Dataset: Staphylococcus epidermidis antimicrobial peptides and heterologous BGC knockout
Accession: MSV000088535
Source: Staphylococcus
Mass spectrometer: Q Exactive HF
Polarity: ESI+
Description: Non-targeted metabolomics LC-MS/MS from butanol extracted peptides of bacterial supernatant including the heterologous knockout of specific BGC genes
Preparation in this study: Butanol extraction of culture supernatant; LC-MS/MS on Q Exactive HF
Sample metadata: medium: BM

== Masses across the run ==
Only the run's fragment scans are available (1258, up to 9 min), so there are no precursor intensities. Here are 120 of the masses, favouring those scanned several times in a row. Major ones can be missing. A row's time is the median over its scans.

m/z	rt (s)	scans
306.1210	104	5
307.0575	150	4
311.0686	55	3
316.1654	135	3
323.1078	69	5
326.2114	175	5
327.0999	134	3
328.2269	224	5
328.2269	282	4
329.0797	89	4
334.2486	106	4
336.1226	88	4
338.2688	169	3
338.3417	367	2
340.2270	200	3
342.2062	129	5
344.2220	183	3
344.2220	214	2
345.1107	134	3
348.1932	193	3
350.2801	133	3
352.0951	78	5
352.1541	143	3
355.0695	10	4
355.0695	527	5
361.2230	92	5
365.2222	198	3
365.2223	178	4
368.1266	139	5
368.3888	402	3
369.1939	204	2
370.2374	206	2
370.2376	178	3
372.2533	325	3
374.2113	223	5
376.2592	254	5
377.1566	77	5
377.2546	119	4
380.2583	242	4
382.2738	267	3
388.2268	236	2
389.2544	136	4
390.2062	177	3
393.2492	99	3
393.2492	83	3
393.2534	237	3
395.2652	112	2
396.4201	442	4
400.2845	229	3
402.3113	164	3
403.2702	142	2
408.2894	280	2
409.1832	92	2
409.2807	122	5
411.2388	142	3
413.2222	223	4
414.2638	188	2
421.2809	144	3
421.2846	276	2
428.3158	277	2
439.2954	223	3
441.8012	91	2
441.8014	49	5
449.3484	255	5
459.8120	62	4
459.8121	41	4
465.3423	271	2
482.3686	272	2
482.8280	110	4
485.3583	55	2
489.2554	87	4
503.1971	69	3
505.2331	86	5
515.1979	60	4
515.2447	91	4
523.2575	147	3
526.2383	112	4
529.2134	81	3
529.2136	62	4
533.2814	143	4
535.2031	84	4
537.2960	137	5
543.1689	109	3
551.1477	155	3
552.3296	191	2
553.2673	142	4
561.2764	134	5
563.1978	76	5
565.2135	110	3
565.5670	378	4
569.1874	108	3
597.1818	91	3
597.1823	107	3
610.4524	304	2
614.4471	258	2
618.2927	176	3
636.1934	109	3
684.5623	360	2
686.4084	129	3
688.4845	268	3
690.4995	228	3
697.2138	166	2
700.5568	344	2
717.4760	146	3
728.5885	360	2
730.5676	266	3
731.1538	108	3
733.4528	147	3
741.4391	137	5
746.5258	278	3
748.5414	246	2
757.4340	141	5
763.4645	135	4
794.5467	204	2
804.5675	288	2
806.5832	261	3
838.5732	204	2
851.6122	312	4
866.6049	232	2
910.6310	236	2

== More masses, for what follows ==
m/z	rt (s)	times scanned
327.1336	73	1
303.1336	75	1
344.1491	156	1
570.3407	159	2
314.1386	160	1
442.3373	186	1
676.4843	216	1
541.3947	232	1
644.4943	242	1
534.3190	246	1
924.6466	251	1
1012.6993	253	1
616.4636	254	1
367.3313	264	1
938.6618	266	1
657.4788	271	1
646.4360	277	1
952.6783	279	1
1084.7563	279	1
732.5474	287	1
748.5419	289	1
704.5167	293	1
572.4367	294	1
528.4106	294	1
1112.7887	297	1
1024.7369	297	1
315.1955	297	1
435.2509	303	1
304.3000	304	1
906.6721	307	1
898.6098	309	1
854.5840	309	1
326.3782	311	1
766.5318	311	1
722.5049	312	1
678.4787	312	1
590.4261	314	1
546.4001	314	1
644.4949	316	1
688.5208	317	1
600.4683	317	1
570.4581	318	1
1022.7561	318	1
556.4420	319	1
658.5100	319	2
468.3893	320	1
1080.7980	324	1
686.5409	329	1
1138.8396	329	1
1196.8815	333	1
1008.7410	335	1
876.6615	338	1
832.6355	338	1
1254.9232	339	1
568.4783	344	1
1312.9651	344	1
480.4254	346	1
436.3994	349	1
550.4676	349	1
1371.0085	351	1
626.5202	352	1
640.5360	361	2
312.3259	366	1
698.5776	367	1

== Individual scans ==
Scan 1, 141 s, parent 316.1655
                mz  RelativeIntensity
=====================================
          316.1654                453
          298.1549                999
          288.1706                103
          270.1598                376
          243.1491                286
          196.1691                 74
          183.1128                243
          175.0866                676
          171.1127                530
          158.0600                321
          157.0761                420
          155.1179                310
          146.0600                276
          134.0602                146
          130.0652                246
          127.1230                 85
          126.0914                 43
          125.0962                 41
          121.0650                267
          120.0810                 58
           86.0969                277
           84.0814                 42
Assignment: C17H21N3O3, [M+H]+, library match (level 2). SMILES c1ccc2c(c1)NC1N3C(=O)C(CC(C)C)NC(=O)C3CC21O Stereochemistry is not determined.
Assigned peaks:
- m/z 84.0814 C5H10N+
- m/z 86.0969 C5H12N+
- m/z 120.0810 C8H10N+
- m/z 126.0914 C7H12NO+
- m/z 127.1230 C7H15N2+
- m/z 130.0652 C9H8N+
- m/z 134.0602 C8H8NO+
- m/z 146.0600 C9H8NO+
- m/z 155.1179 C8H15N2O+
- m/z 157.0761 C10H9N2+
- m/z 158.0600 C10H8NO+
- m/z 171.1127 C8H15N2O2+
- m/z 175.0866 C10H11N2O+
- m/z 183.1128 C9H15N2O2+
- m/z 243.1491 C15H19N2O+ (C2H3NO2 lost)
- m/z 288.1706 C16H22N3O2+ (CO lost)
- m/z 298.1549 C17H20N3O2+ (H2O lost)
- m/z 316.1654 C17H22N3O3+ (precursor)

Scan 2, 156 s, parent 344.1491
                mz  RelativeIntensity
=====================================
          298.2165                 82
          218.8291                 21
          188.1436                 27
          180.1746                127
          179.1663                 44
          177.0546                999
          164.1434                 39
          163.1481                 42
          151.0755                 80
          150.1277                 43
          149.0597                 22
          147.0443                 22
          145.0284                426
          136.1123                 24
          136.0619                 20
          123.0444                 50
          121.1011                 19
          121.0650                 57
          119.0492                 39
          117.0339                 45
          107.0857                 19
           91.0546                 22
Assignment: C19H21NO5, [M+H]+: n-feruloyl-3-methoxytyramine or an isomer (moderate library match). COc1cc(C=CC(O)=NCCc2ccc(O)c(OC)c2)ccc1O.
Assigned peaks:
- m/z 117.0339 C8H5O+
- m/z 119.0492 C8H7O+
- m/z 145.0284 C9H5O2+
- m/z 149.0597 C9H9O2+
- m/z 151.0755 C9H11O2+
- m/z 177.0546 C10H9O3+

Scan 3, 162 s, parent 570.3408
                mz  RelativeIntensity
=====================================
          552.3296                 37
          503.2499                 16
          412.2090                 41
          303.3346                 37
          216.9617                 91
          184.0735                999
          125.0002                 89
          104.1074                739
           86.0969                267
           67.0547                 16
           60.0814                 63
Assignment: Tentatively the lipid LPC 18:1;O3 (C26H52NO10P, [M+H]+).
Assigned peaks:
- m/z 60.0814 C3H10N+
- m/z 86.0969 C5H12N+
- m/z 104.1074 C5H14NO+
- m/z 125.0002 C2H6O4P+
- m/z 184.0735 C5H15NO4P+

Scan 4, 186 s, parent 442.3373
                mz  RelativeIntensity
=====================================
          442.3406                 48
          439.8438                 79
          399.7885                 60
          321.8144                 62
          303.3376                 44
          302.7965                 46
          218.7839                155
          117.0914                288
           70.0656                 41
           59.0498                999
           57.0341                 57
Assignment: [M+NH4]+ of C21H44O8; best candidate, uncertain: PPG (7), CC(O)COC(C)COC(C)COC(C)COC(C)COC(C)COC(C)CO.
Assigned peaks:
- m/z 57.0341 C3H5O+
- m/z 59.0498 C3H7O+
- m/z 117.0914 C6H13O2+
- m/z 442.3406 C21H48NO8+ (precursor)
Chance of each structure for C21H44O8 [M+NH4]+:
- PPG (7), CC(O)COC(C)COC(C)COC(C)COC(C)COC(C)COC(C)CO (62%)
- not listed (38%)

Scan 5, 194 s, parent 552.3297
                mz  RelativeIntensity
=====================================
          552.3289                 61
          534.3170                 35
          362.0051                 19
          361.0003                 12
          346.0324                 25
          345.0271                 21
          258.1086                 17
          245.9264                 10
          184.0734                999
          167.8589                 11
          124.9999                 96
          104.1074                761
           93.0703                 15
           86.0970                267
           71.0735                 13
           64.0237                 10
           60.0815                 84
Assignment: Tentatively the lipid LPC 18:2;O2 (C26H50NO9P, [M+H]+).
Assigned peaks:
- m/z 60.0815 C3H10N+
- m/z 86.0970 C5H12N+
- m/z 104.1074 C5H14NO+
- m/z 124.9999 C2H6O4P+
- m/z 184.0734 C5H15NO4P+
- m/z 552.3289 C26H51NO9P+ (precursor)

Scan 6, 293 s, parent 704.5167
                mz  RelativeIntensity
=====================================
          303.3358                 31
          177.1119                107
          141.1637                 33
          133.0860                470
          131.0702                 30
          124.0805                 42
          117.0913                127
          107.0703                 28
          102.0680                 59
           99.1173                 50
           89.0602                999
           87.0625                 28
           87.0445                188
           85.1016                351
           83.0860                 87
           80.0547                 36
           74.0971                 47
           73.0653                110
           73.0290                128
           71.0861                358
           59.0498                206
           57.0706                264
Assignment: Tentatively CCCCCCCCCCOCCOCCOCCOCCOCCOCCOCCOCCOCCOCCOCCOCCO or a related isomer (C34H70O13, [M+NH4]+). Class: Organooxygen compounds.
Assigned peaks:
- m/z 57.0706 C4H9+
- m/z 59.0498 C3H7O+
- m/z 71.0861 C5H11+
- m/z 73.0290 C3H5O2+
- m/z 73.0653 C4H9O+
- m/z 83.0860 C6H11+
- m/z 85.1016 C6H13+
- m/z 87.0445 C4H7O2+
- m/z 89.0602 C4H9O2+
- m/z 99.1173 C7H15+
- m/z 117.0913 C6H13O2+
- m/z 133.0860 C6H13O3+
- m/z 177.1119 C8H17O4+

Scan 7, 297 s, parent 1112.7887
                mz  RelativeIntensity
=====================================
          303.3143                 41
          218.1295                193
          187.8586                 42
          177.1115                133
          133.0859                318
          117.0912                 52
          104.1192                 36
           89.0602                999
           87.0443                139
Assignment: Tentatively CCCCCCCCCCCCCCOCCOCCOCCOCCOCCOCCOCCOCCOCCOCCOCCOCCOCCOCCOCCOCCOCCOCCOCCOCCO or a related isomer (C54H110O21, [M+NH4]+). Class: Organooxygen compounds.
Assigned peaks:
- m/z 87.0443 C4H7O2+
- m/z 89.0602 C4H9O2+
- m/z 117.0912 C6H13O2+
- m/z 133.0859 C6H13O3+

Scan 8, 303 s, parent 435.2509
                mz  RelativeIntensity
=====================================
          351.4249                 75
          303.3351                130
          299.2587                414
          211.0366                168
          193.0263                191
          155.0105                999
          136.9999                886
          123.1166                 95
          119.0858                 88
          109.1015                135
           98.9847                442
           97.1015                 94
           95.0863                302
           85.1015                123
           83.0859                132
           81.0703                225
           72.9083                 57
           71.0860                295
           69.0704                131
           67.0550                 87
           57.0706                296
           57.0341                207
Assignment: Tentatively the lipid LPG 15:0 (C21H43O9P, [M+H-2H2O]+).
Assigned peaks:
- m/z 57.0341 C3H5O+
- m/z 57.0706 C4H9+
- m/z 67.0550 C5H7+
- m/z 69.0704 C5H9+
- m/z 71.0860 C5H11+
- m/z 81.0703 C6H9+
- m/z 83.0859 C6H11+
- m/z 85.1015 C6H13+
- m/z 95.0863 C7H11+
- m/z 97.1015 C7H13+
- m/z 98.9847 H4O4P+
- m/z 109.1015 C8H13+
- m/z 119.0858 C9H11+
- m/z 123.1166 C9H15+
- m/z 136.9999 C3H6O4P+
- m/z 155.0105 C3H8O5P+
- m/z 193.0263 C6H10O5P+
- m/z 211.0366 C6H12O6P+
- m/z 299.2587 C18H35O3+

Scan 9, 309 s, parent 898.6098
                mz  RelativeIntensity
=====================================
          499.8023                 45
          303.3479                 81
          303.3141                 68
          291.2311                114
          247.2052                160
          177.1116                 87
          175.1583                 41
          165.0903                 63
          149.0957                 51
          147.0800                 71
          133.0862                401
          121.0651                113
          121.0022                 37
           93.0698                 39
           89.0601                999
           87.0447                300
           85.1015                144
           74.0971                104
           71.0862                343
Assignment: Tentatively CCCCCCCCCc1ccc(OCCOCCOCCOCCOCCOCCOCCOCCOCCOCCOCCOCCOCCOCCOCCO)cc1 or a related isomer (C45H84O16, [M+NH4]+). Class: Phenol ethers.
Assigned peaks:
- m/z 71.0862 C5H11+
- m/z 85.1015 C6H13+
- m/z 87.0447 C4H7O2+
- m/z 89.0601 C4H9O2+
- m/z 121.0651 C8H9O+
- m/z 133.0862 C6H13O3+
- m/z 147.0800 C10H11O+
- m/z 149.0957 C10H13O+
Chance of each structure for C45H84O16 [M+NH4]+:
- CCCCCCCCCc1ccc(OCCOCCOCCOCCOCCOCCOCCOCCOCCOCCOCCOCCOCCOCCOCCO)cc1 (38%)
- CCCCCCCCCc1ccccc1OCCOCCOCCOCCOCCOCCOCCOCCOCCOCCOCCOCCOCCOCCOCCO (6%)
- CCC(C)CCC(CC)c1ccc(OCCOCCOCCOCCOCCOCCOCCOCCOCCOCCOCCOCCOCCOCCOCCO)cc1 (4%)
- CCCCCCC(C)(C)c1ccc(OCCOCCOCCOCCOCCOCCOCCOCCOCCOCCOCCOCCOCCOCCOCCO)cc1 (4%)
- CCCCCC(C)(CC)c1ccc(OCCOCCOCCOCCOCCOCCOCCOCCOCCOCCOCCOCCOCCOCCOCCO)cc1 (3%)
- not listed (45%)

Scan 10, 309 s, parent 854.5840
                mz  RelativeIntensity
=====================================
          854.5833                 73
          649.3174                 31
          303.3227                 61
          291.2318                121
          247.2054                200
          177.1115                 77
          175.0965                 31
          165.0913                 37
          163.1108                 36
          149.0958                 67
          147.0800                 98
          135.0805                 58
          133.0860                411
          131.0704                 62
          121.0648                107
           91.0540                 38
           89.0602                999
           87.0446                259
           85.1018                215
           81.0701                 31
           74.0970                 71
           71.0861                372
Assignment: Tentatively CCCCCCCCCc1ccc(OCCOCCOCCOCCOCCOCCOCCOCCOCCOCCOCCOCCOCCOCCO)cc1 or a related isomer (C43H80O15, [M+NH4]+).
Assigned peaks:
- m/z 71.0861 C5H11+
- m/z 85.1018 C6H13+
- m/z 87.0446 C4H7O2+
- m/z 89.0602 C4H9O2+
- m/z 121.0648 C8H9O+
- m/z 131.0704 C6H11O3+
- m/z 133.0860 C6H13O3+
- m/z 135.0805 C9H11O+
- m/z 147.0800 C10H11O+
- m/z 149.0958 C10H13O+
- m/z 247.2054 C17H27O+
- m/z 291.2318 C19H31O2+
- m/z 854.5833 C43H84NO15+ (precursor)
Chance of each structure for C43H80O15 [M+NH4]+:
- CCCCCCCCCc1ccc(OCCOCCOCCOCCOCCOCCOCCOCCOCCOCCOCCOCCOCCOCCO)cc1 (33%)
- CCC(C)CCC(CC)c1ccc(OCCOCCOCCOCCOCCOCCOCCOCCOCCOCCOCCOCCOCCOCCO)cc1 (6%)
- CCCCCCC(C)(C)c1ccc(OCCOCCOCCOCCOCCOCCOCCOCCOCCOCCOCCOCCOCCOCCO)cc1 (4%)
- not listed (57%)

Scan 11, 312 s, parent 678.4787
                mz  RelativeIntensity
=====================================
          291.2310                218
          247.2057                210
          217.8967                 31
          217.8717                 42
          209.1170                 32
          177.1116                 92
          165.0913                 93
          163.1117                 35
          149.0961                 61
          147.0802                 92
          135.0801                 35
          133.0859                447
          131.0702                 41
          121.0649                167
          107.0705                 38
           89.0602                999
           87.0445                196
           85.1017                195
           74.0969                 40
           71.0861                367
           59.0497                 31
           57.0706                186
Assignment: Tentatively CCCCCCCCCc1ccc(OCCOCCOCCOCCOCCOCCOCCOCCOCCOCCO)cc1 or a related isomer (C35H64O11, [M+NH4]+).
Assigned peaks:
- m/z 57.0706 C4H9+
- m/z 71.0861 C5H11+
- m/z 85.1017 C6H13+
- m/z 87.0445 C4H7O2+
- m/z 89.0602 C4H9O2+
- m/z 121.0649 C8H9O+
- m/z 131.0702 C6H11O3+
- m/z 133.0859 C6H13O3+
- m/z 147.0802 C10H11O+
- m/z 149.0961 C10H13O+
- m/z 165.0913 C10H13O2+
- m/z 247.2057 C17H27O+
Chance of each structure for C35H64O11 [M+NH4]+:
- CCCCCCCCCc1ccc(OCCOCCOCCOCCOCCOCCOCCOCCOCCOCCO)cc1 (17%)
- CCCCCCC(C)(C)c1ccc(OCCOCCOCCOCCOCCOCCOCCOCCOCCOCCO)cc1 (14%)
- CC(C)CC(C)CC(C)c1ccc(OCCOCCOCCOCCOCCOCCOCCOCCOCCOCCO)cc1 (6%)
- not listed (63%)

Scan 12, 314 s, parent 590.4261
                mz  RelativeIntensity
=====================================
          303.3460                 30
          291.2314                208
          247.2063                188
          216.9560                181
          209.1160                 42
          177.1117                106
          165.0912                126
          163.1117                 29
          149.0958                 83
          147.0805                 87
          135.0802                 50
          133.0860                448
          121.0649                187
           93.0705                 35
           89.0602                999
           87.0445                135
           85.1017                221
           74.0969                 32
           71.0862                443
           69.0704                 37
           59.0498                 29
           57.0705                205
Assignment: Tentatively CCCCCCCCCc1ccc(OCCOCCOCCOCCOCCOCCOCCOCCO)cc1 or a related isomer (C31H56O9, [M+NH4]+). Class: Phenol ethers.
Assigned peaks:
- m/z 57.0705 C4H9+
- m/z 71.0862 C5H11+
- m/z 85.1017 C6H13+
- m/z 87.0445 C4H7O2+
- m/z 121.0649 C8H9O+
- m/z 135.0802 C9H11O+
- m/z 147.0805 C10H11O+
- m/z 149.0958 C10H13O+
- m/z 165.0912 C10H13O2+
- m/z 247.2063 C17H27O+
Chance of each structure for C31H56O9 [M+NH4]+:
- CCCCCCCCCc1ccc(OCCOCCOCCOCCOCCOCCOCCOCCO)cc1 (42%)
- CCCCCCC(C)(C)c1ccc(OCCOCCOCCOCCOCCOCCOCCOCCO)cc1 (7%)
- CCC(C)CCC(CC)c1ccc(OCCOCCOCCOCCOCCOCCOCCOCCO)cc1 (3%)
- not listed (48%)

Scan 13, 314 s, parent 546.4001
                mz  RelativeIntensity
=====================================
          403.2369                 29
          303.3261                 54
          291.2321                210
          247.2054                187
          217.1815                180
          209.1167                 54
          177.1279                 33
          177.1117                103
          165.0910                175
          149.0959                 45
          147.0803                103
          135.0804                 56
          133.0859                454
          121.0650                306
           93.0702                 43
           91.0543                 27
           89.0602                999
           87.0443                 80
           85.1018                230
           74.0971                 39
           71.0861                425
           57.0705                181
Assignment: [M+NH4]+ of C29H52O8; best candidate, uncertain: CCCCCCCCCc1ccc(OCCOCCOCCOCCOCCOCCOCCO)cc1. Class: Phenol ethers.
Assigned peaks:
- m/z 57.0705 C4H9+
- m/z 71.0861 C5H11+
- m/z 85.1018 C6H13+
- m/z 87.0443 C4H7O2+
- m/z 93.0702 C7H9+
- m/z 121.0650 C8H9O+
- m/z 135.0804 C9H11O+
- m/z 147.0803 C10H11O+
- m/z 149.0959 C10H13O+
- m/z 165.0910 C10H13O2+
- m/z 247.2054 C17H27O+
- m/z 291.2321 C19H31O2+
Chance of each structure for C29H52O8 [M+NH4]+:
- CCCCCCCCCc1ccc(OCCOCCOCCOCCOCCOCCOCCO)cc1 (54%)
- CCCCCCC(C)(C)c1ccc(OCCOCCOCCOCCOCCOCCOCCO)cc1 (9%)
- CCC(C)CCC(CC)c1ccc(OCCOCCOCCOCCOCCOCCOCCO)cc1 (4%)
- not listed (33%)

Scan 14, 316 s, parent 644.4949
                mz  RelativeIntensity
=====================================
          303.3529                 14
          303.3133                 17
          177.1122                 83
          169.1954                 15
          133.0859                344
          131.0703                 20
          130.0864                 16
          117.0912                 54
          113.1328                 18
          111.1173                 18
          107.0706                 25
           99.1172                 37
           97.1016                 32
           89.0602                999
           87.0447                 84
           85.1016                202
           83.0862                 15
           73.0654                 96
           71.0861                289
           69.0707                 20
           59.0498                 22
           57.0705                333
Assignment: Tentatively CCCCCCCCCCCCOCCOCCOCCOCCOCCOCCOCCOCCOCCOCCO or a related isomer (C32H66O11, [M+NH4]+). Class: Organooxygen compounds.
Assigned peaks:
- m/z 57.0705 C4H9+
- m/z 71.0861 C5H11+
- m/z 73.0654 C4H9O+
- m/z 85.1016 C6H13+
- m/z 87.0447 C4H7O2+
- m/z 89.0602 C4H9O2+
- m/z 117.0912 C6H13O2+
- m/z 133.0859 C6H13O3+
- m/z 177.1122 C8H17O4+

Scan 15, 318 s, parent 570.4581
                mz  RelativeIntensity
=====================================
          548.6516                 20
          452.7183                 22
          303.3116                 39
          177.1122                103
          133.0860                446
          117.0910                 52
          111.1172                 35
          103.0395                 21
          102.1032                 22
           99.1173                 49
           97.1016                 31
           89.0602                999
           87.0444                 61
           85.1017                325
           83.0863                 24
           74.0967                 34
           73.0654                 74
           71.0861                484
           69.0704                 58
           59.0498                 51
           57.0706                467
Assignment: Tentatively CCCCCCCCCCCCCOCCOCCOCCOCCOCCOCCOCCOCCO or a related isomer (C29H60O9, [M+NH4]+).
Assigned peaks:
- m/z 57.0706 C4H9+
- m/z 59.0498 C3H7O+
- m/z 69.0704 C5H9+
- m/z 71.0861 C5H11+
- m/z 73.0654 C4H9O+
- m/z 85.1017 C6H13+
- m/z 87.0444 C4H7O2+
- m/z 89.0602 C4H9O2+
- m/z 99.1173 C7H15+
- m/z 117.0910 C6H13O2+
- m/z 133.0860 C6H13O3+
- m/z 177.1122 C8H17O4+

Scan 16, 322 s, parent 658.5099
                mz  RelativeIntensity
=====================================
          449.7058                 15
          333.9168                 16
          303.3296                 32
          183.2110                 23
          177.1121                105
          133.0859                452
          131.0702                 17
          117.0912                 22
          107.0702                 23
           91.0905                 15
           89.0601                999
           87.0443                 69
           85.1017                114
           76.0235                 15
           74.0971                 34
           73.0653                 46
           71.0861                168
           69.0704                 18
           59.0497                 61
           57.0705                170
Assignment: Tentatively C13-Alcohol-10-ethoxylate, CCCCCCCCCCCCCOCCOCCOCCOCCOCCOCCOCCOCCOCCOCCO or a related isomer (C33H68O11, [M+NH4]+).
Assigned peaks:
- m/z 57.0705 C4H9+
- m/z 59.0497 C3H7O+
- m/z 71.0861 C5H11+
- m/z 73.0653 C4H9O+
- m/z 85.1017 C6H13+
- m/z 87.0443 C4H7O2+
- m/z 89.0601 C4H9O2+
- m/z 133.0859 C6H13O3+
- m/z 177.1121 C8H17O4+
Chance of each structure for C33H68O11 [M+NH4]+:
- C13-Alcohol-10-ethoxylate, CCCCCCCCCCCCCOCCOCCOCCOCCOCCOCCOCCOCCOCCOCCO (38%)
- CC(C)CCCCCCCCCCOCCOCCOCCOCCOCCOCCOCCOCCOCCOCCO (4%)
- not listed (58%)

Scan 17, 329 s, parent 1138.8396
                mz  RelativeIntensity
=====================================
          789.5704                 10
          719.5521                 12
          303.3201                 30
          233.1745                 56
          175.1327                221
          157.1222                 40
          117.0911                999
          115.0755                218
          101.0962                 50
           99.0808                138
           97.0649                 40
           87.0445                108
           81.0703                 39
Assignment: [M+NH4]+ of C57H116O20; best candidate, uncertain: CC(O)COC(C)COC(C)COC(C)COC(C)COC(C)COC(C)COC(C)COC(C)COC(C)COC(C)COC(C)COC(C)COC(C)COC(C)COC(C)COC(C)COC(C)COC(C)CO.
Assigned peaks:
- m/z 87.0445 C4H7O2+
- m/z 97.0649 C6H9O+
- m/z 99.0808 C6H11O+
- m/z 101.0962 C6H13O+
- m/z 115.0755 C6H11O2+
- m/z 117.0911 C6H13O2+
- m/z 157.1222 C9H17O2+
- m/z 175.1327 C9H19O3+
- m/z 233.1745 C12H25O4+
Chance of each structure for C57H116O20 [M+NH4]+:
- CC(O)COC(C)COC(C)COC(C)COC(C)COC(C)COC(C)COC(C)COC(C)COC(C)COC(C)COC(C)COC(C)COC(C)COC(C)COC(C)COC(C)COC(C)COC(C)CO (61%)
- not listed (39%)

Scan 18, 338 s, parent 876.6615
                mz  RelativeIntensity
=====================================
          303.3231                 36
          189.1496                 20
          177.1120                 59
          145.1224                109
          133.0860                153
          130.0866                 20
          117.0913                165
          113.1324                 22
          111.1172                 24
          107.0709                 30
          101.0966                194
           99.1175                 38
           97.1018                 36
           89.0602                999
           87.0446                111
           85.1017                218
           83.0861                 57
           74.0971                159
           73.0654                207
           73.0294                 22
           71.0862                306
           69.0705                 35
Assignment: Tentatively CCCCCCCCCCCCCCCCOCCOCCOCCOCCOCCOCCOCCOCCOCCOCCOCCOCCOCCOCCO or a related isomer (C44H90O15, [M+NH4]+). Class: Organooxygen compounds.
Assigned peaks:
- m/z 71.0862 C5H11+
- m/z 73.0654 C4H9O+
- m/z 83.0861 C6H11+
- m/z 85.1017 C6H13+
- m/z 87.0446 C4H7O2+
- m/z 89.0602 C4H9O2+
- m/z 101.0966 C6H13O+
- m/z 117.0913 C6H13O2+
- m/z 133.0860 C6H13O3+
- m/z 145.1224 C8H17O2+
- m/z 177.1120 C8H17O4+

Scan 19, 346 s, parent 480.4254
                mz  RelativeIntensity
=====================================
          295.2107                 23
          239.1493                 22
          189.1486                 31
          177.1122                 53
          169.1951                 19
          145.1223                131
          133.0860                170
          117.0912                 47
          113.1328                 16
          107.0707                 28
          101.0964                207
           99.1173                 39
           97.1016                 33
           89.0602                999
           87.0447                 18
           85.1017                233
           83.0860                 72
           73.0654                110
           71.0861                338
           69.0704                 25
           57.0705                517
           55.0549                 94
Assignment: Tentatively CCCCCCCCCCCCOCCOCCOCCOCCOCCOCCCC or a related isomer (C26H54O6, [M+NH4]+). Class: Organooxygen compounds.
Assigned peaks:
- m/z 55.0549 C4H7+
- m/z 57.0705 C4H9+
- m/z 71.0861 C5H11+
- m/z 73.0654 C4H9O+
- m/z 83.0860 C6H11+
- m/z 85.1017 C6H13+
- m/z 101.0964 C6H13O+
- m/z 117.0912 C6H13O2+
- m/z 145.1223 C8H17O2+

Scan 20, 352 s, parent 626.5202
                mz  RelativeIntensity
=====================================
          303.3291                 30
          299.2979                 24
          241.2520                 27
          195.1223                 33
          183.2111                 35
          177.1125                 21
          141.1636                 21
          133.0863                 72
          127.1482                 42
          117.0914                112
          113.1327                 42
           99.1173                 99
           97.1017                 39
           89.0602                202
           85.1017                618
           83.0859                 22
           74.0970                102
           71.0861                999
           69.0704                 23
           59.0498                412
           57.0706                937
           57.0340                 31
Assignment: Tentatively CCCCCCCCCCCCCCOCC(C)OCC(C)OCC(C)OCCOCCOCCOCCOCCO or a related isomer (C33H68O9, [M+NH4]+). Class: Organooxygen compounds.
Assigned peaks:
- m/z 57.0706 C4H9+
- m/z 59.0498 C3H7O+
- m/z 71.0861 C5H11+
- m/z 85.1017 C6H13+
- m/z 99.1173 C7H15+
- m/z 113.1327 C8H17+
- m/z 117.0914 C6H13O2+
- m/z 127.1482 C9H19+

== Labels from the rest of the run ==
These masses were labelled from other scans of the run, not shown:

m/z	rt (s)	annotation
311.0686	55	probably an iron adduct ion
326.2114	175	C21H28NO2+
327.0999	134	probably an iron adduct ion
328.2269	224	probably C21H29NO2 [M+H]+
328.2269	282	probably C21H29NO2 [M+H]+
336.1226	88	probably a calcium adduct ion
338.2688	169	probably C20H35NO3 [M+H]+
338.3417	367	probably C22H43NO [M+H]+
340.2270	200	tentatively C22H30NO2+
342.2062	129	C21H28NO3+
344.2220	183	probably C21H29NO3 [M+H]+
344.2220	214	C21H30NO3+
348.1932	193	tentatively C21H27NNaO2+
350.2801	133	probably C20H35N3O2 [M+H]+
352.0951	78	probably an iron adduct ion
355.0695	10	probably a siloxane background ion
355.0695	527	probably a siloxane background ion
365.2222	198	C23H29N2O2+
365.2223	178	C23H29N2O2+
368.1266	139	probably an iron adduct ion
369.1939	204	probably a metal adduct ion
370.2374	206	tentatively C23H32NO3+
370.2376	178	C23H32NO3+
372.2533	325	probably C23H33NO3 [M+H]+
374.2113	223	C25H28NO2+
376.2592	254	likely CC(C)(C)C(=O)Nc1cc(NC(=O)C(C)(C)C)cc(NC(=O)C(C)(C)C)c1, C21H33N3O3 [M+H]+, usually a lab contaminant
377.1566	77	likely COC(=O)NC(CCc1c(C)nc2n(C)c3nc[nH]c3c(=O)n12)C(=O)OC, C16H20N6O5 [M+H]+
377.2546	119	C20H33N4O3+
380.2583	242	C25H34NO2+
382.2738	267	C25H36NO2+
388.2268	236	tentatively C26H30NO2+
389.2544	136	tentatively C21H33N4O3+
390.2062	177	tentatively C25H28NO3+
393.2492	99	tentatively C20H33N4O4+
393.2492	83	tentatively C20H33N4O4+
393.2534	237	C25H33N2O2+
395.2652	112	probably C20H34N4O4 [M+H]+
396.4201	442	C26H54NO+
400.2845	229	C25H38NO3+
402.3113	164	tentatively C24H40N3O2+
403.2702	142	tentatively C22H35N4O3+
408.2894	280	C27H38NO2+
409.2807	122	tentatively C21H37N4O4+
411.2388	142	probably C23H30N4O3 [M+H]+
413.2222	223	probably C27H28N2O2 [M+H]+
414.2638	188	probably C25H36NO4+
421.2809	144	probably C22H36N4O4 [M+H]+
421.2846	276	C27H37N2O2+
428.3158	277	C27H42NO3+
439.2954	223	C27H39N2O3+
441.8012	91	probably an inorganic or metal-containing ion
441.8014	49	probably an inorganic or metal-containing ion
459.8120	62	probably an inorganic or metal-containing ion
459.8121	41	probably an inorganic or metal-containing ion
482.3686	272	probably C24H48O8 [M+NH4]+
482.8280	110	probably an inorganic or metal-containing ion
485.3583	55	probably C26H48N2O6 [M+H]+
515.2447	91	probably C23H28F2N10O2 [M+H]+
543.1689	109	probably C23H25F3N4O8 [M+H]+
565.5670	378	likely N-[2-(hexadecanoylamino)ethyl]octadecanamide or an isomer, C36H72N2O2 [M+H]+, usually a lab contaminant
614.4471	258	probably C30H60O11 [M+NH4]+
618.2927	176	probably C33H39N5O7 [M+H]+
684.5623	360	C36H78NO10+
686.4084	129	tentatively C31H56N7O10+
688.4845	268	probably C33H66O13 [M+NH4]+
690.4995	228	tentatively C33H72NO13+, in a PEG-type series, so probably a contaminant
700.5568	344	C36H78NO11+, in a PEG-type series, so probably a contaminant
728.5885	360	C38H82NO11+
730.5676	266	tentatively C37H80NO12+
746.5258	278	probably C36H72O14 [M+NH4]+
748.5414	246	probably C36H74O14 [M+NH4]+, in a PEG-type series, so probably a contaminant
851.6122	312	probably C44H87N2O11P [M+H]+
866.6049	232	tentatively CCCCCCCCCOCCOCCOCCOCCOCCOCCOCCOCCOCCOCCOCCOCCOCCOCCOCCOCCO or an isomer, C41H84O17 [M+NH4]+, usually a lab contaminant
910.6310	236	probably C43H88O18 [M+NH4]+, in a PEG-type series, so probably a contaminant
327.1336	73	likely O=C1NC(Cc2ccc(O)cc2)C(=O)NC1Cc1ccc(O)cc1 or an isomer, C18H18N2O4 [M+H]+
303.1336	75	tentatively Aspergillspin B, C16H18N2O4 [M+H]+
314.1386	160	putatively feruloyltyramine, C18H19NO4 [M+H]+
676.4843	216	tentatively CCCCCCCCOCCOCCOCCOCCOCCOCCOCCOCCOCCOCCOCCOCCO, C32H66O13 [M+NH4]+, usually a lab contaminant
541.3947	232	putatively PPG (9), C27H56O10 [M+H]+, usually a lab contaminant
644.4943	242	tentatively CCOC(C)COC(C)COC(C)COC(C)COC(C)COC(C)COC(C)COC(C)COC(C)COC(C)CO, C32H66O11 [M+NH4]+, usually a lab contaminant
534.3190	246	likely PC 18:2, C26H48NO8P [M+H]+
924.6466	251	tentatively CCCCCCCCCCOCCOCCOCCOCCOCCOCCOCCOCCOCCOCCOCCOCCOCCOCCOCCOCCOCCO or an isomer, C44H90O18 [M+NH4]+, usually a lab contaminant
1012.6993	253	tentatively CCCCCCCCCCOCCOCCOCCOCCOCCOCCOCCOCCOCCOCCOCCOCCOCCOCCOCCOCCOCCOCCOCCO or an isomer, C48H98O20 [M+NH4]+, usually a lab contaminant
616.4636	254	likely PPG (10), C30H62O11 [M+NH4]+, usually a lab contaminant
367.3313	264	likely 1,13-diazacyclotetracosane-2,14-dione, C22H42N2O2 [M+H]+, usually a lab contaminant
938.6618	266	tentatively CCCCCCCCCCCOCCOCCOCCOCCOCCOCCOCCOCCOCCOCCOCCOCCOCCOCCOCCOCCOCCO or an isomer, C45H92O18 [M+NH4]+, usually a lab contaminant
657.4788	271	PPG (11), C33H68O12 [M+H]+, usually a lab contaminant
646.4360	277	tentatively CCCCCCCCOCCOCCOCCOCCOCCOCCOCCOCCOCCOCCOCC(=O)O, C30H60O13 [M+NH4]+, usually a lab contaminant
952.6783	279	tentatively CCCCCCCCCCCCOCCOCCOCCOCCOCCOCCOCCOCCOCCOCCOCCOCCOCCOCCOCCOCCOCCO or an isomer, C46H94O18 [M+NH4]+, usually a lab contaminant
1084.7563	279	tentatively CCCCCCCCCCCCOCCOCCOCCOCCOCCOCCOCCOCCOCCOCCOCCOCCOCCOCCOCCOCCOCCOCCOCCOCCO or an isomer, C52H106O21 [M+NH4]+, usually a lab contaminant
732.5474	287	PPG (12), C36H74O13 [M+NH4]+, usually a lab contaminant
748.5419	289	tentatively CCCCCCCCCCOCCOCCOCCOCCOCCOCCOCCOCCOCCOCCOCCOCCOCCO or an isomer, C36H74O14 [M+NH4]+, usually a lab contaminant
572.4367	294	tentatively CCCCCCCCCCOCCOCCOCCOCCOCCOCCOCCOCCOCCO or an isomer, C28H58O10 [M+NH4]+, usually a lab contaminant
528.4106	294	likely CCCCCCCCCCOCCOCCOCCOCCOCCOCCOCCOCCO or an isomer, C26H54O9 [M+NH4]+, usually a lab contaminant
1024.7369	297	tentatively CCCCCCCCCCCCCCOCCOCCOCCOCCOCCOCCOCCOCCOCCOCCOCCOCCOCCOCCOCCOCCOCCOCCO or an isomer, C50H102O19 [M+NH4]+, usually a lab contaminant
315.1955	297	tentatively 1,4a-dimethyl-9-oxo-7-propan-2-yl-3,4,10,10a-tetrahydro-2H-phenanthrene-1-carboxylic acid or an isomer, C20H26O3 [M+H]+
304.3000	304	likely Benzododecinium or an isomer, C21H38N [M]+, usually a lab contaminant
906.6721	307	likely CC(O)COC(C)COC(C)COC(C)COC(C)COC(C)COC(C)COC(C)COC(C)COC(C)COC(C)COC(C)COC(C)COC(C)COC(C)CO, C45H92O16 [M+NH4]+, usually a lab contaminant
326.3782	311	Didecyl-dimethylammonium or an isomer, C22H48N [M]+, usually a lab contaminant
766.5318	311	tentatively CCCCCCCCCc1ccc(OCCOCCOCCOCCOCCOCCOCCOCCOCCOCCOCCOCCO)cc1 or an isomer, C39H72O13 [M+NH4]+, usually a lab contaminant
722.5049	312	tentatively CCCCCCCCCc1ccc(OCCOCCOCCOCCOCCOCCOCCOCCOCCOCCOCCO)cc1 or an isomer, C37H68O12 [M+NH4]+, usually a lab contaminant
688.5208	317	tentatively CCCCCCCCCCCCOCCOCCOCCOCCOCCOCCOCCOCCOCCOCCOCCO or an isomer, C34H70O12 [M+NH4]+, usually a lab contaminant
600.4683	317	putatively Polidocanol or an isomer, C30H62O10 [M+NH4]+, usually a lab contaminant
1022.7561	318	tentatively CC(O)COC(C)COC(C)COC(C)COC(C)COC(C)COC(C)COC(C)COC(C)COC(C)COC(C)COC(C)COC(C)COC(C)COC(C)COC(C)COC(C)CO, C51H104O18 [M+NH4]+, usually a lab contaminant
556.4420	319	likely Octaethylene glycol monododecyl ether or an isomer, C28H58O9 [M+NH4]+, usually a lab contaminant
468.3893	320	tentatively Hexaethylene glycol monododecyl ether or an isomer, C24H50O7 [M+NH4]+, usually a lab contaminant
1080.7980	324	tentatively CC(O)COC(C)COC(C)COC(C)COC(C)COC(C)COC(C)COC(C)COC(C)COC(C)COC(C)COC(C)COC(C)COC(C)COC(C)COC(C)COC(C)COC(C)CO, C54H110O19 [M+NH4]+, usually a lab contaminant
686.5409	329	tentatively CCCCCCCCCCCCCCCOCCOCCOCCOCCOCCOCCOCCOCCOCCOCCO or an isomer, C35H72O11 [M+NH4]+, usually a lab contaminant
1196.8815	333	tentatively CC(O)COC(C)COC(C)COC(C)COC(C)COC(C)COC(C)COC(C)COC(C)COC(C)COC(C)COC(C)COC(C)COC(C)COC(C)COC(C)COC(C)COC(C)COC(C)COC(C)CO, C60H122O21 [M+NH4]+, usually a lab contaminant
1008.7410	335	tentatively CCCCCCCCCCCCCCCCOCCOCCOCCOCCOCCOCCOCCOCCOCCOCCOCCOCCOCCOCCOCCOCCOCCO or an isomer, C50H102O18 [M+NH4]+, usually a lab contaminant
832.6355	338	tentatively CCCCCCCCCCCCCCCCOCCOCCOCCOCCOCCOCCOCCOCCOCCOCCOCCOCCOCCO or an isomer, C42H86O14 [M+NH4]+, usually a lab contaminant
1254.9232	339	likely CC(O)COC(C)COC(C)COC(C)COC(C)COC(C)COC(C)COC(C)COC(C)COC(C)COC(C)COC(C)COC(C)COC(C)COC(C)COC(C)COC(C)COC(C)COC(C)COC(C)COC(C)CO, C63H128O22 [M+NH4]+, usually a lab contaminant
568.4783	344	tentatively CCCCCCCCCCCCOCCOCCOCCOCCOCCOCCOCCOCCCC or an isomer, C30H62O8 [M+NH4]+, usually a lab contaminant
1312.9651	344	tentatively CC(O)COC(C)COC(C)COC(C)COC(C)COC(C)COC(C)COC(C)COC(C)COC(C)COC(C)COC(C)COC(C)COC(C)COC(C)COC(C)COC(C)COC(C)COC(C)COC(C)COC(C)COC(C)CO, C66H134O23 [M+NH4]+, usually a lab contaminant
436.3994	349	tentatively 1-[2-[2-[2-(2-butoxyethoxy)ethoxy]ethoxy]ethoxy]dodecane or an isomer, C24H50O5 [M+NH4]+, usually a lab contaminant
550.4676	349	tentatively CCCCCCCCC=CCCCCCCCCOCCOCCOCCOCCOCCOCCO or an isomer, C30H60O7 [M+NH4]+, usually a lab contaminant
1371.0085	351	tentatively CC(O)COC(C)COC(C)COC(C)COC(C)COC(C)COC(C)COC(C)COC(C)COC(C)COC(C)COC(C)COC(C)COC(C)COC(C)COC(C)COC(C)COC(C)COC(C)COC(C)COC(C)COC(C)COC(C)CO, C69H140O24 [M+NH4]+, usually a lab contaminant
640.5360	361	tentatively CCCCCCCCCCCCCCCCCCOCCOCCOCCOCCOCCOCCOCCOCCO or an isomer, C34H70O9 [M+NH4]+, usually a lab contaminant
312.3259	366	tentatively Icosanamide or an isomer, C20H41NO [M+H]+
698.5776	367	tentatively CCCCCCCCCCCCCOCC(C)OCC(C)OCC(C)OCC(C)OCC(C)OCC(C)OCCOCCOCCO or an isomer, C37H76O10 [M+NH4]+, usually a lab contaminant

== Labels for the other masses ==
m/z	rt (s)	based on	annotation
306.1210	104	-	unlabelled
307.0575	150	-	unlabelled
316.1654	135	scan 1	putatively CC(C)CC1NC(=O)C2CC3(O)c4ccccc4NC3N2C1=O or an isomer, C17H21N3O3 [M+H]+
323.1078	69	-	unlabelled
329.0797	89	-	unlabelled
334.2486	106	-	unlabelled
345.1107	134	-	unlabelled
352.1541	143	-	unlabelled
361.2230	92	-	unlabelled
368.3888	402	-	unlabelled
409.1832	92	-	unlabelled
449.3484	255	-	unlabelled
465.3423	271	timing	probably [M+H]+ of the molecule that gives 482.3686 (C24H48O8)
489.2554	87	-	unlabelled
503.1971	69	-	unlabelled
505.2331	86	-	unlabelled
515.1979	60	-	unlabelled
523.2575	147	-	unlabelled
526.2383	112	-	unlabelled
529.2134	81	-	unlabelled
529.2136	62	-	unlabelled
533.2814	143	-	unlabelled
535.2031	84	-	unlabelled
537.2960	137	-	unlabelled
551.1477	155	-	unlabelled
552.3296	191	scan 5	tentatively LPC 18:2;O2, C26H50NO9P [M+H]+
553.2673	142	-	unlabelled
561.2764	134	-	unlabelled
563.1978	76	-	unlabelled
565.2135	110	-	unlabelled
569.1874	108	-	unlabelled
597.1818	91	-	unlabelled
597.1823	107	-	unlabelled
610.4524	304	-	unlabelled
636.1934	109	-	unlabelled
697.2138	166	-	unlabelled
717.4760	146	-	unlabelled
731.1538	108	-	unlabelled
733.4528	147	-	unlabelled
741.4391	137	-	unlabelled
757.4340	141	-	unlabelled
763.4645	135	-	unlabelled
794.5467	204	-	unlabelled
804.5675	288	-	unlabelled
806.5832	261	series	probably an ethoxylated polymer, one of a series with steps of C2H4O
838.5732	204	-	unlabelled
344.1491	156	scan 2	tentatively n-feruloyl-3-methoxytyramine or an isomer, C19H21NO5 [M+H]+
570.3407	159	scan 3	tentatively LPC 18:1;O3, C26H52NO10P [M+H]+
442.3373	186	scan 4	tentatively PPG (7), C21H44O8 [M+NH4]+, usually a lab contaminant
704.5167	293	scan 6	tentatively CCCCCCCCCCOCCOCCOCCOCCOCCOCCOCCOCCOCCOCCOCCOCCO or an isomer, C34H70O13 [M+NH4]+, usually a lab contaminant
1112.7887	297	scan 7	tentatively CCCCCCCCCCCCCCOCCOCCOCCOCCOCCOCCOCCOCCOCCOCCOCCOCCOCCOCCOCCOCCOCCOCCOCCOCCO or an isomer, C54H110O21 [M+NH4]+, usually a lab contaminant
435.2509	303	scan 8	tentatively LPG 15:0, C21H43O9P [M+H-2H2O]+
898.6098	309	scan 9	tentatively CCCCCCCCCc1ccc(OCCOCCOCCOCCOCCOCCOCCOCCOCCOCCOCCOCCOCCOCCOCCO)cc1 or an isomer, C45H84O16 [M+NH4]+, usually a lab contaminant
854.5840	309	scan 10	tentatively CCCCCCCCCc1ccc(OCCOCCOCCOCCOCCOCCOCCOCCOCCOCCOCCOCCOCCOCCO)cc1 or an isomer, C43H80O15 [M+NH4]+, usually a lab contaminant
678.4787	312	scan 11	tentatively CCCCCCCCCc1ccc(OCCOCCOCCOCCOCCOCCOCCOCCOCCOCCO)cc1 or an isomer, C35H64O11 [M+NH4]+, usually a lab contaminant
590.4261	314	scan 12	tentatively CCCCCCCCCc1ccc(OCCOCCOCCOCCOCCOCCOCCOCCO)cc1 or an isomer, C31H56O9 [M+NH4]+, usually a lab contaminant
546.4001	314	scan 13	tentatively CCCCCCCCCc1ccc(OCCOCCOCCOCCOCCOCCOCCO)cc1, C29H52O8 [M+NH4]+, usually a lab contaminant
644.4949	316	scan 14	tentatively CCCCCCCCCCCCOCCOCCOCCOCCOCCOCCOCCOCCOCCOCCO or an isomer, C32H66O11 [M+NH4]+, usually a lab contaminant
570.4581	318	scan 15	tentatively CCCCCCCCCCCCCOCCOCCOCCOCCOCCOCCOCCOCCO or an isomer, C29H60O9 [M+NH4]+, usually a lab contaminant
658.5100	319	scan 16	tentatively C13-Alcohol-10-ethoxylate or an isomer, C33H68O11 [M+NH4]+, usually a lab contaminant
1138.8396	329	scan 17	tentatively CC(O)COC(C)COC(C)COC(C)COC(C)COC(C)COC(C)COC(C)COC(C)COC(C)COC(C)COC(C)COC(C)COC(C)COC(C)COC(C)COC(C)COC(C)COC(C)CO, C57H116O20 [M+NH4]+, usually a lab contaminant
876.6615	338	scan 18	tentatively CCCCCCCCCCCCCCCCOCCOCCOCCOCCOCCOCCOCCOCCOCCOCCOCCOCCOCCOCCO or an isomer, C44H90O15 [M+NH4]+, usually a lab contaminant
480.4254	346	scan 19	tentatively CCCCCCCCCCCCOCCOCCOCCOCCOCCOCCCC or an isomer, C26H54O6 [M+NH4]+, usually a lab contaminant
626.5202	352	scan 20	tentatively CCCCCCCCCCCCCCOCC(C)OCC(C)OCC(C)OCCOCCOCCOCCOCCO or an isomer, C33H68O9 [M+NH4]+, usually a lab contaminant

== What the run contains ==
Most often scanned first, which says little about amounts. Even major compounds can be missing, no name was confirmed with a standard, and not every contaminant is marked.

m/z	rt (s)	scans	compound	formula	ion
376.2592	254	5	likely CC(C)(C)C(=O)Nc1cc(NC(=O)C(C)(C)C)cc(NC(=O)C(C)(C)C)c1, usually a lab contaminant	C21H33N3O3	[M+H]+
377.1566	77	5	likely COC(=O)NC(CCc1c(C)nc2n(C)c3nc[nH]c3c(=O)n12)C(=O)OC	C16H20N6O5	[M+H]+
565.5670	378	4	likely N-[2-(hexadecanoylamino)ethyl]octadecanamide or an isomer, usually a lab contaminant	C36H72N2O2	[M+H]+
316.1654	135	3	putatively CC(C)CC1NC(=O)C2CC3(O)c4ccccc4NC3N2C1=O or an isomer	C17H21N3O3	[M+H]+
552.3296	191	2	tentatively LPC 18:2;O2	C26H50NO9P	[M+H]+
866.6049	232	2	tentatively CCCCCCCCCOCCOCCOCCOCCOCCOCCOCCOCCOCCOCCOCCOCCOCCOCCOCCOCCO or an isomer, usually a lab contaminant	C41H84O17	[M+NH4]+
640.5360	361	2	tentatively CCCCCCCCCCCCCCCCCCOCCOCCOCCOCCOCCOCCOCCOCCO or an isomer, usually a lab contaminant	C34H70O9	[M+NH4]+
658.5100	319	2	tentatively C13-Alcohol-10-ethoxylate or an isomer, usually a lab contaminant	C33H68O11	[M+NH4]+
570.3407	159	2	tentatively LPC 18:1;O3	C26H52NO10P	[M+H]+
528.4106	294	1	likely CCCCCCCCCCOCCOCCOCCOCCOCCOCCOCCOCCO or an isomer, usually a lab contaminant	C26H54O9	[M+NH4]+
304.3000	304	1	likely Benzododecinium or an isomer, usually a lab contaminant	C21H38N	[M]+
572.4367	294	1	tentatively CCCCCCCCCCOCCOCCOCCOCCOCCOCCOCCOCCOCCO or an isomer, usually a lab contaminant	C28H58O10	[M+NH4]+
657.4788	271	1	PPG (11), usually a lab contaminant	C33H68O12	[M+H]+
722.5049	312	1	tentatively CCCCCCCCCc1ccc(OCCOCCOCCOCCOCCOCCOCCOCCOCCOCCOCCO)cc1 or an isomer, usually a lab contaminant	C37H68O12	[M+NH4]+
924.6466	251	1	tentatively CCCCCCCCCCOCCOCCOCCOCCOCCOCCOCCOCCOCCOCCOCCOCCOCCOCCOCCOCCOCCO or an isomer, usually a lab contaminant	C44H90O18	[M+NH4]+
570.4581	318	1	tentatively CCCCCCCCCCCCCOCCOCCOCCOCCOCCOCCOCCOCCO or an isomer, usually a lab contaminant	C29H60O9	[M+NH4]+
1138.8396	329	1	tentatively CC(O)COC(C)COC(C)COC(C)COC(C)COC(C)COC(C)COC(C)COC(C)COC(C)COC(C)COC(C)COC(C)COC(C)COC(C)COC(C)COC(C)COC(C)COC(C)CO, usually a lab contaminant	C57H116O20	[M+NH4]+
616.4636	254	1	likely PPG (10), usually a lab contaminant	C30H62O11	[M+NH4]+
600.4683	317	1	putatively Polidocanol or an isomer, usually a lab contaminant	C30H62O10	[M+NH4]+
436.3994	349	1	tentatively 1-[2-[2-[2-(2-butoxyethoxy)ethoxy]ethoxy]ethoxy]dodecane or an isomer, usually a lab contaminant	C24H50O5	[M+NH4]+
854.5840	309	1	tentatively CCCCCCCCCc1ccc(OCCOCCOCCOCCOCCOCCOCCOCCOCCOCCOCCOCCOCCOCCO)cc1 or an isomer, usually a lab contaminant	C43H80O15	[M+NH4]+
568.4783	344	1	tentatively CCCCCCCCCCCCOCCOCCOCCOCCOCCOCCOCCOCCCC or an isomer, usually a lab contaminant	C30H62O8	[M+NH4]+
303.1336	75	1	tentatively Aspergillspin B	C16H18N2O4	[M+H]+
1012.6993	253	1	tentatively CCCCCCCCCCOCCOCCOCCOCCOCCOCCOCCOCCOCCOCCOCCOCCOCCOCCOCCOCCOCCOCCOCCO or an isomer, usually a lab contaminant	C48H98O20	[M+NH4]+
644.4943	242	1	tentatively CCOC(C)COC(C)COC(C)COC(C)COC(C)COC(C)COC(C)COC(C)COC(C)COC(C)CO, usually a lab contaminant	C32H66O11	[M+NH4]+
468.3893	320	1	tentatively Hexaethylene glycol monododecyl ether or an isomer, usually a lab contaminant	C24H50O7	[M+NH4]+
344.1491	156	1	tentatively n-feruloyl-3-methoxytyramine or an isomer	C19H21NO5	[M+H]+
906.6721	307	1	likely CC(O)COC(C)COC(C)COC(C)COC(C)COC(C)COC(C)COC(C)COC(C)COC(C)COC(C)COC(C)COC(C)COC(C)COC(C)CO, usually a lab contaminant	C45H92O16	[M+NH4]+
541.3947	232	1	putatively PPG (9), usually a lab contaminant	C27H56O10	[M+H]+
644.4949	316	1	tentatively CCCCCCCCCCCCOCCOCCOCCOCCOCCOCCOCCOCCOCCOCCO or an isomer, usually a lab contaminant	C32H66O11	[M+NH4]+
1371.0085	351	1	tentatively CC(O)COC(C)COC(C)COC(C)COC(C)COC(C)COC(C)COC(C)COC(C)COC(C)COC(C)COC(C)COC(C)COC(C)COC(C)COC(C)COC(C)COC(C)COC(C)COC(C)COC(C)COC(C)COC(C)CO, usually a lab contaminant	C69H140O24	[M+NH4]+
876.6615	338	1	tentatively CCCCCCCCCCCCCCCCOCCOCCOCCOCCOCCOCCOCCOCCOCCOCCOCCOCCOCCOCCO or an isomer, usually a lab contaminant	C44H90O15	[M+NH4]+
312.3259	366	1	tentatively Icosanamide or an isomer	C20H41NO	[M+H]+
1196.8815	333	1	tentatively CC(O)COC(C)COC(C)COC(C)COC(C)COC(C)COC(C)COC(C)COC(C)COC(C)COC(C)COC(C)COC(C)COC(C)COC(C)COC(C)COC(C)COC(C)COC(C)COC(C)CO, usually a lab contaminant	C60H122O21	[M+NH4]+
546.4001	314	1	tentatively CCCCCCCCCc1ccc(OCCOCCOCCOCCOCCOCCOCCO)cc1, usually a lab contaminant	C29H52O8	[M+NH4]+
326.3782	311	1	Didecyl-dimethylammonium or an isomer, usually a lab contaminant	C22H48N	[M]+
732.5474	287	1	PPG (12), usually a lab contaminant	C36H74O13	[M+NH4]+
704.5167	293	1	tentatively CCCCCCCCCCOCCOCCOCCOCCOCCOCCOCCOCCOCCOCCOCCOCCO or an isomer, usually a lab contaminant	C34H70O13	[M+NH4]+
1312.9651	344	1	tentatively CC(O)COC(C)COC(C)COC(C)COC(C)COC(C)COC(C)COC(C)COC(C)COC(C)COC(C)COC(C)COC(C)COC(C)COC(C)COC(C)COC(C)COC(C)COC(C)COC(C)COC(C)COC(C)CO, usually a lab contaminant	C66H134O23	[M+NH4]+
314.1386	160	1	putatively feruloyltyramine	C18H19NO4	[M+H]+
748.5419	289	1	tentatively CCCCCCCCCCOCCOCCOCCOCCOCCOCCOCCOCCOCCOCCOCCOCCOCCO or an isomer, usually a lab contaminant	C36H74O14	[M+NH4]+
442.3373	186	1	tentatively PPG (7), usually a lab contaminant	C21H44O8	[M+NH4]+
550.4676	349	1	tentatively CCCCCCCCC=CCCCCCCCCOCCOCCOCCOCCOCCOCCO or an isomer, usually a lab contaminant	C30H60O7	[M+NH4]+
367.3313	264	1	likely 1,13-diazacyclotetracosane-2,14-dione, usually a lab contaminant	C22H42N2O2	[M+H]+
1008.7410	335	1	tentatively CCCCCCCCCCCCCCCCOCCOCCOCCOCCOCCOCCOCCOCCOCCOCCOCCOCCOCCOCCOCCOCCOCCO or an isomer, usually a lab contaminant	C50H102O18	[M+NH4]+
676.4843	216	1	tentatively CCCCCCCCOCCOCCOCCOCCOCCOCCOCCOCCOCCOCCOCCOCCO, usually a lab contaminant	C32H66O13	[M+NH4]+
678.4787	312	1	tentatively CCCCCCCCCc1ccc(OCCOCCOCCOCCOCCOCCOCCOCCOCCOCCO)cc1 or an isomer, usually a lab contaminant	C35H64O11	[M+NH4]+
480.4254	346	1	tentatively CCCCCCCCCCCCOCCOCCOCCOCCOCCOCCCC or an isomer, usually a lab contaminant	C26H54O6	[M+NH4]+
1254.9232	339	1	likely CC(O)COC(C)COC(C)COC(C)COC(C)COC(C)COC(C)COC(C)COC(C)COC(C)COC(C)COC(C)COC(C)COC(C)COC(C)COC(C)COC(C)COC(C)COC(C)COC(C)COC(C)CO, usually a lab contaminant	C63H128O22	[M+NH4]+
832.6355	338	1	tentatively CCCCCCCCCCCCCCCCOCCOCCOCCOCCOCCOCCOCCOCCOCCOCCOCCOCCOCCO or an isomer, usually a lab contaminant	C42H86O14	[M+NH4]+
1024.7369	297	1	tentatively CCCCCCCCCCCCCCOCCOCCOCCOCCOCCOCCOCCOCCOCCOCCOCCOCCOCCOCCOCCOCCOCCOCCO or an isomer, usually a lab contaminant	C50H102O19	[M+NH4]+
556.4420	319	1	likely Octaethylene glycol monododecyl ether or an isomer, usually a lab contaminant	C28H58O9	[M+NH4]+
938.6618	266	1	tentatively CCCCCCCCCCCOCCOCCOCCOCCOCCOCCOCCOCCOCCOCCOCCOCCOCCOCCOCCOCCOCCO or an isomer, usually a lab contaminant	C45H92O18	[M+NH4]+
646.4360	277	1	tentatively CCCCCCCCOCCOCCOCCOCCOCCOCCOCCOCCOCCOCCOCC(=O)O, usually a lab contaminant	C30H60O13	[M+NH4]+
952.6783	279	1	tentatively CCCCCCCCCCCCOCCOCCOCCOCCOCCOCCOCCOCCOCCOCCOCCOCCOCCOCCOCCOCCOCCO or an isomer, usually a lab contaminant	C46H94O18	[M+NH4]+
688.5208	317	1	tentatively CCCCCCCCCCCCOCCOCCOCCOCCOCCOCCOCCOCCOCCOCCOCCO or an isomer, usually a lab contaminant	C34H70O12	[M+NH4]+
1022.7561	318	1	tentatively CC(O)COC(C)COC(C)COC(C)COC(C)COC(C)COC(C)COC(C)COC(C)COC(C)COC(C)COC(C)COC(C)COC(C)COC(C)COC(C)COC(C)CO, usually a lab contaminant	C51H104O18	[M+NH4]+
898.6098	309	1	tentatively CCCCCCCCCc1ccc(OCCOCCOCCOCCOCCOCCOCCOCCOCCOCCOCCOCCOCCOCCOCCO)cc1 or an isomer, usually a lab contaminant	C45H84O16	[M+NH4]+
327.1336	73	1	likely O=C1NC(Cc2ccc(O)cc2)C(=O)NC1Cc1ccc(O)cc1 or an isomer	C18H18N2O4	[M+H]+
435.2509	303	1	tentatively LPG 15:0	C21H43O9P	[M+H-2H2O]+
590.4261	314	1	tentatively CCCCCCCCCc1ccc(OCCOCCOCCOCCOCCOCCOCCOCCO)cc1 or an isomer, usually a lab contaminant	C31H56O9	[M+NH4]+
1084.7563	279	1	tentatively CCCCCCCCCCCCOCCOCCOCCOCCOCCOCCOCCOCCOCCOCCOCCOCCOCCOCCOCCOCCOCCOCCOCCOCCO or an isomer, usually a lab contaminant	C52H106O21	[M+NH4]+
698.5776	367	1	tentatively CCCCCCCCCCCCCOCC(C)OCC(C)OCC(C)OCC(C)OCC(C)OCC(C)OCCOCCOCCO or an isomer, usually a lab contaminant	C37H76O10	[M+NH4]+
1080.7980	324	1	tentatively CC(O)COC(C)COC(C)COC(C)COC(C)COC(C)COC(C)COC(C)COC(C)COC(C)COC(C)COC(C)COC(C)COC(C)COC(C)COC(C)COC(C)COC(C)CO, usually a lab contaminant	C54H110O19	[M+NH4]+
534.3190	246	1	likely PC 18:2	C26H48NO8P	[M+H]+
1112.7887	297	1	tentatively CCCCCCCCCCCCCCOCCOCCOCCOCCOCCOCCOCCOCCOCCOCCOCCOCCOCCOCCOCCOCCOCCOCCOCCOCCO or an isomer, usually a lab contaminant	C54H110O21	[M+NH4]+
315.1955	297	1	tentatively 1,4a-dimethyl-9-oxo-7-propan-2-yl-3,4,10,10a-tetrahydro-2H-phenanthrene-1-carboxylic acid or an isomer	C20H26O3	[M+H]+
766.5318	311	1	tentatively CCCCCCCCCc1ccc(OCCOCCOCCOCCOCCOCCOCCOCCOCCOCCOCCOCCO)cc1 or an isomer, usually a lab contaminant	C39H72O13	[M+NH4]+
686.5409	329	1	tentatively CCCCCCCCCCCCCCCOCCOCCOCCOCCOCCOCCOCCOCCOCCOCCO or an isomer, usually a lab contaminant	C35H72O11	[M+NH4]+
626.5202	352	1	tentatively CCCCCCCCCCCCCCOCC(C)OCC(C)OCC(C)OCCOCCOCCOCCOCCO or an isomer, usually a lab contaminant	C33H68O9	[M+NH4]+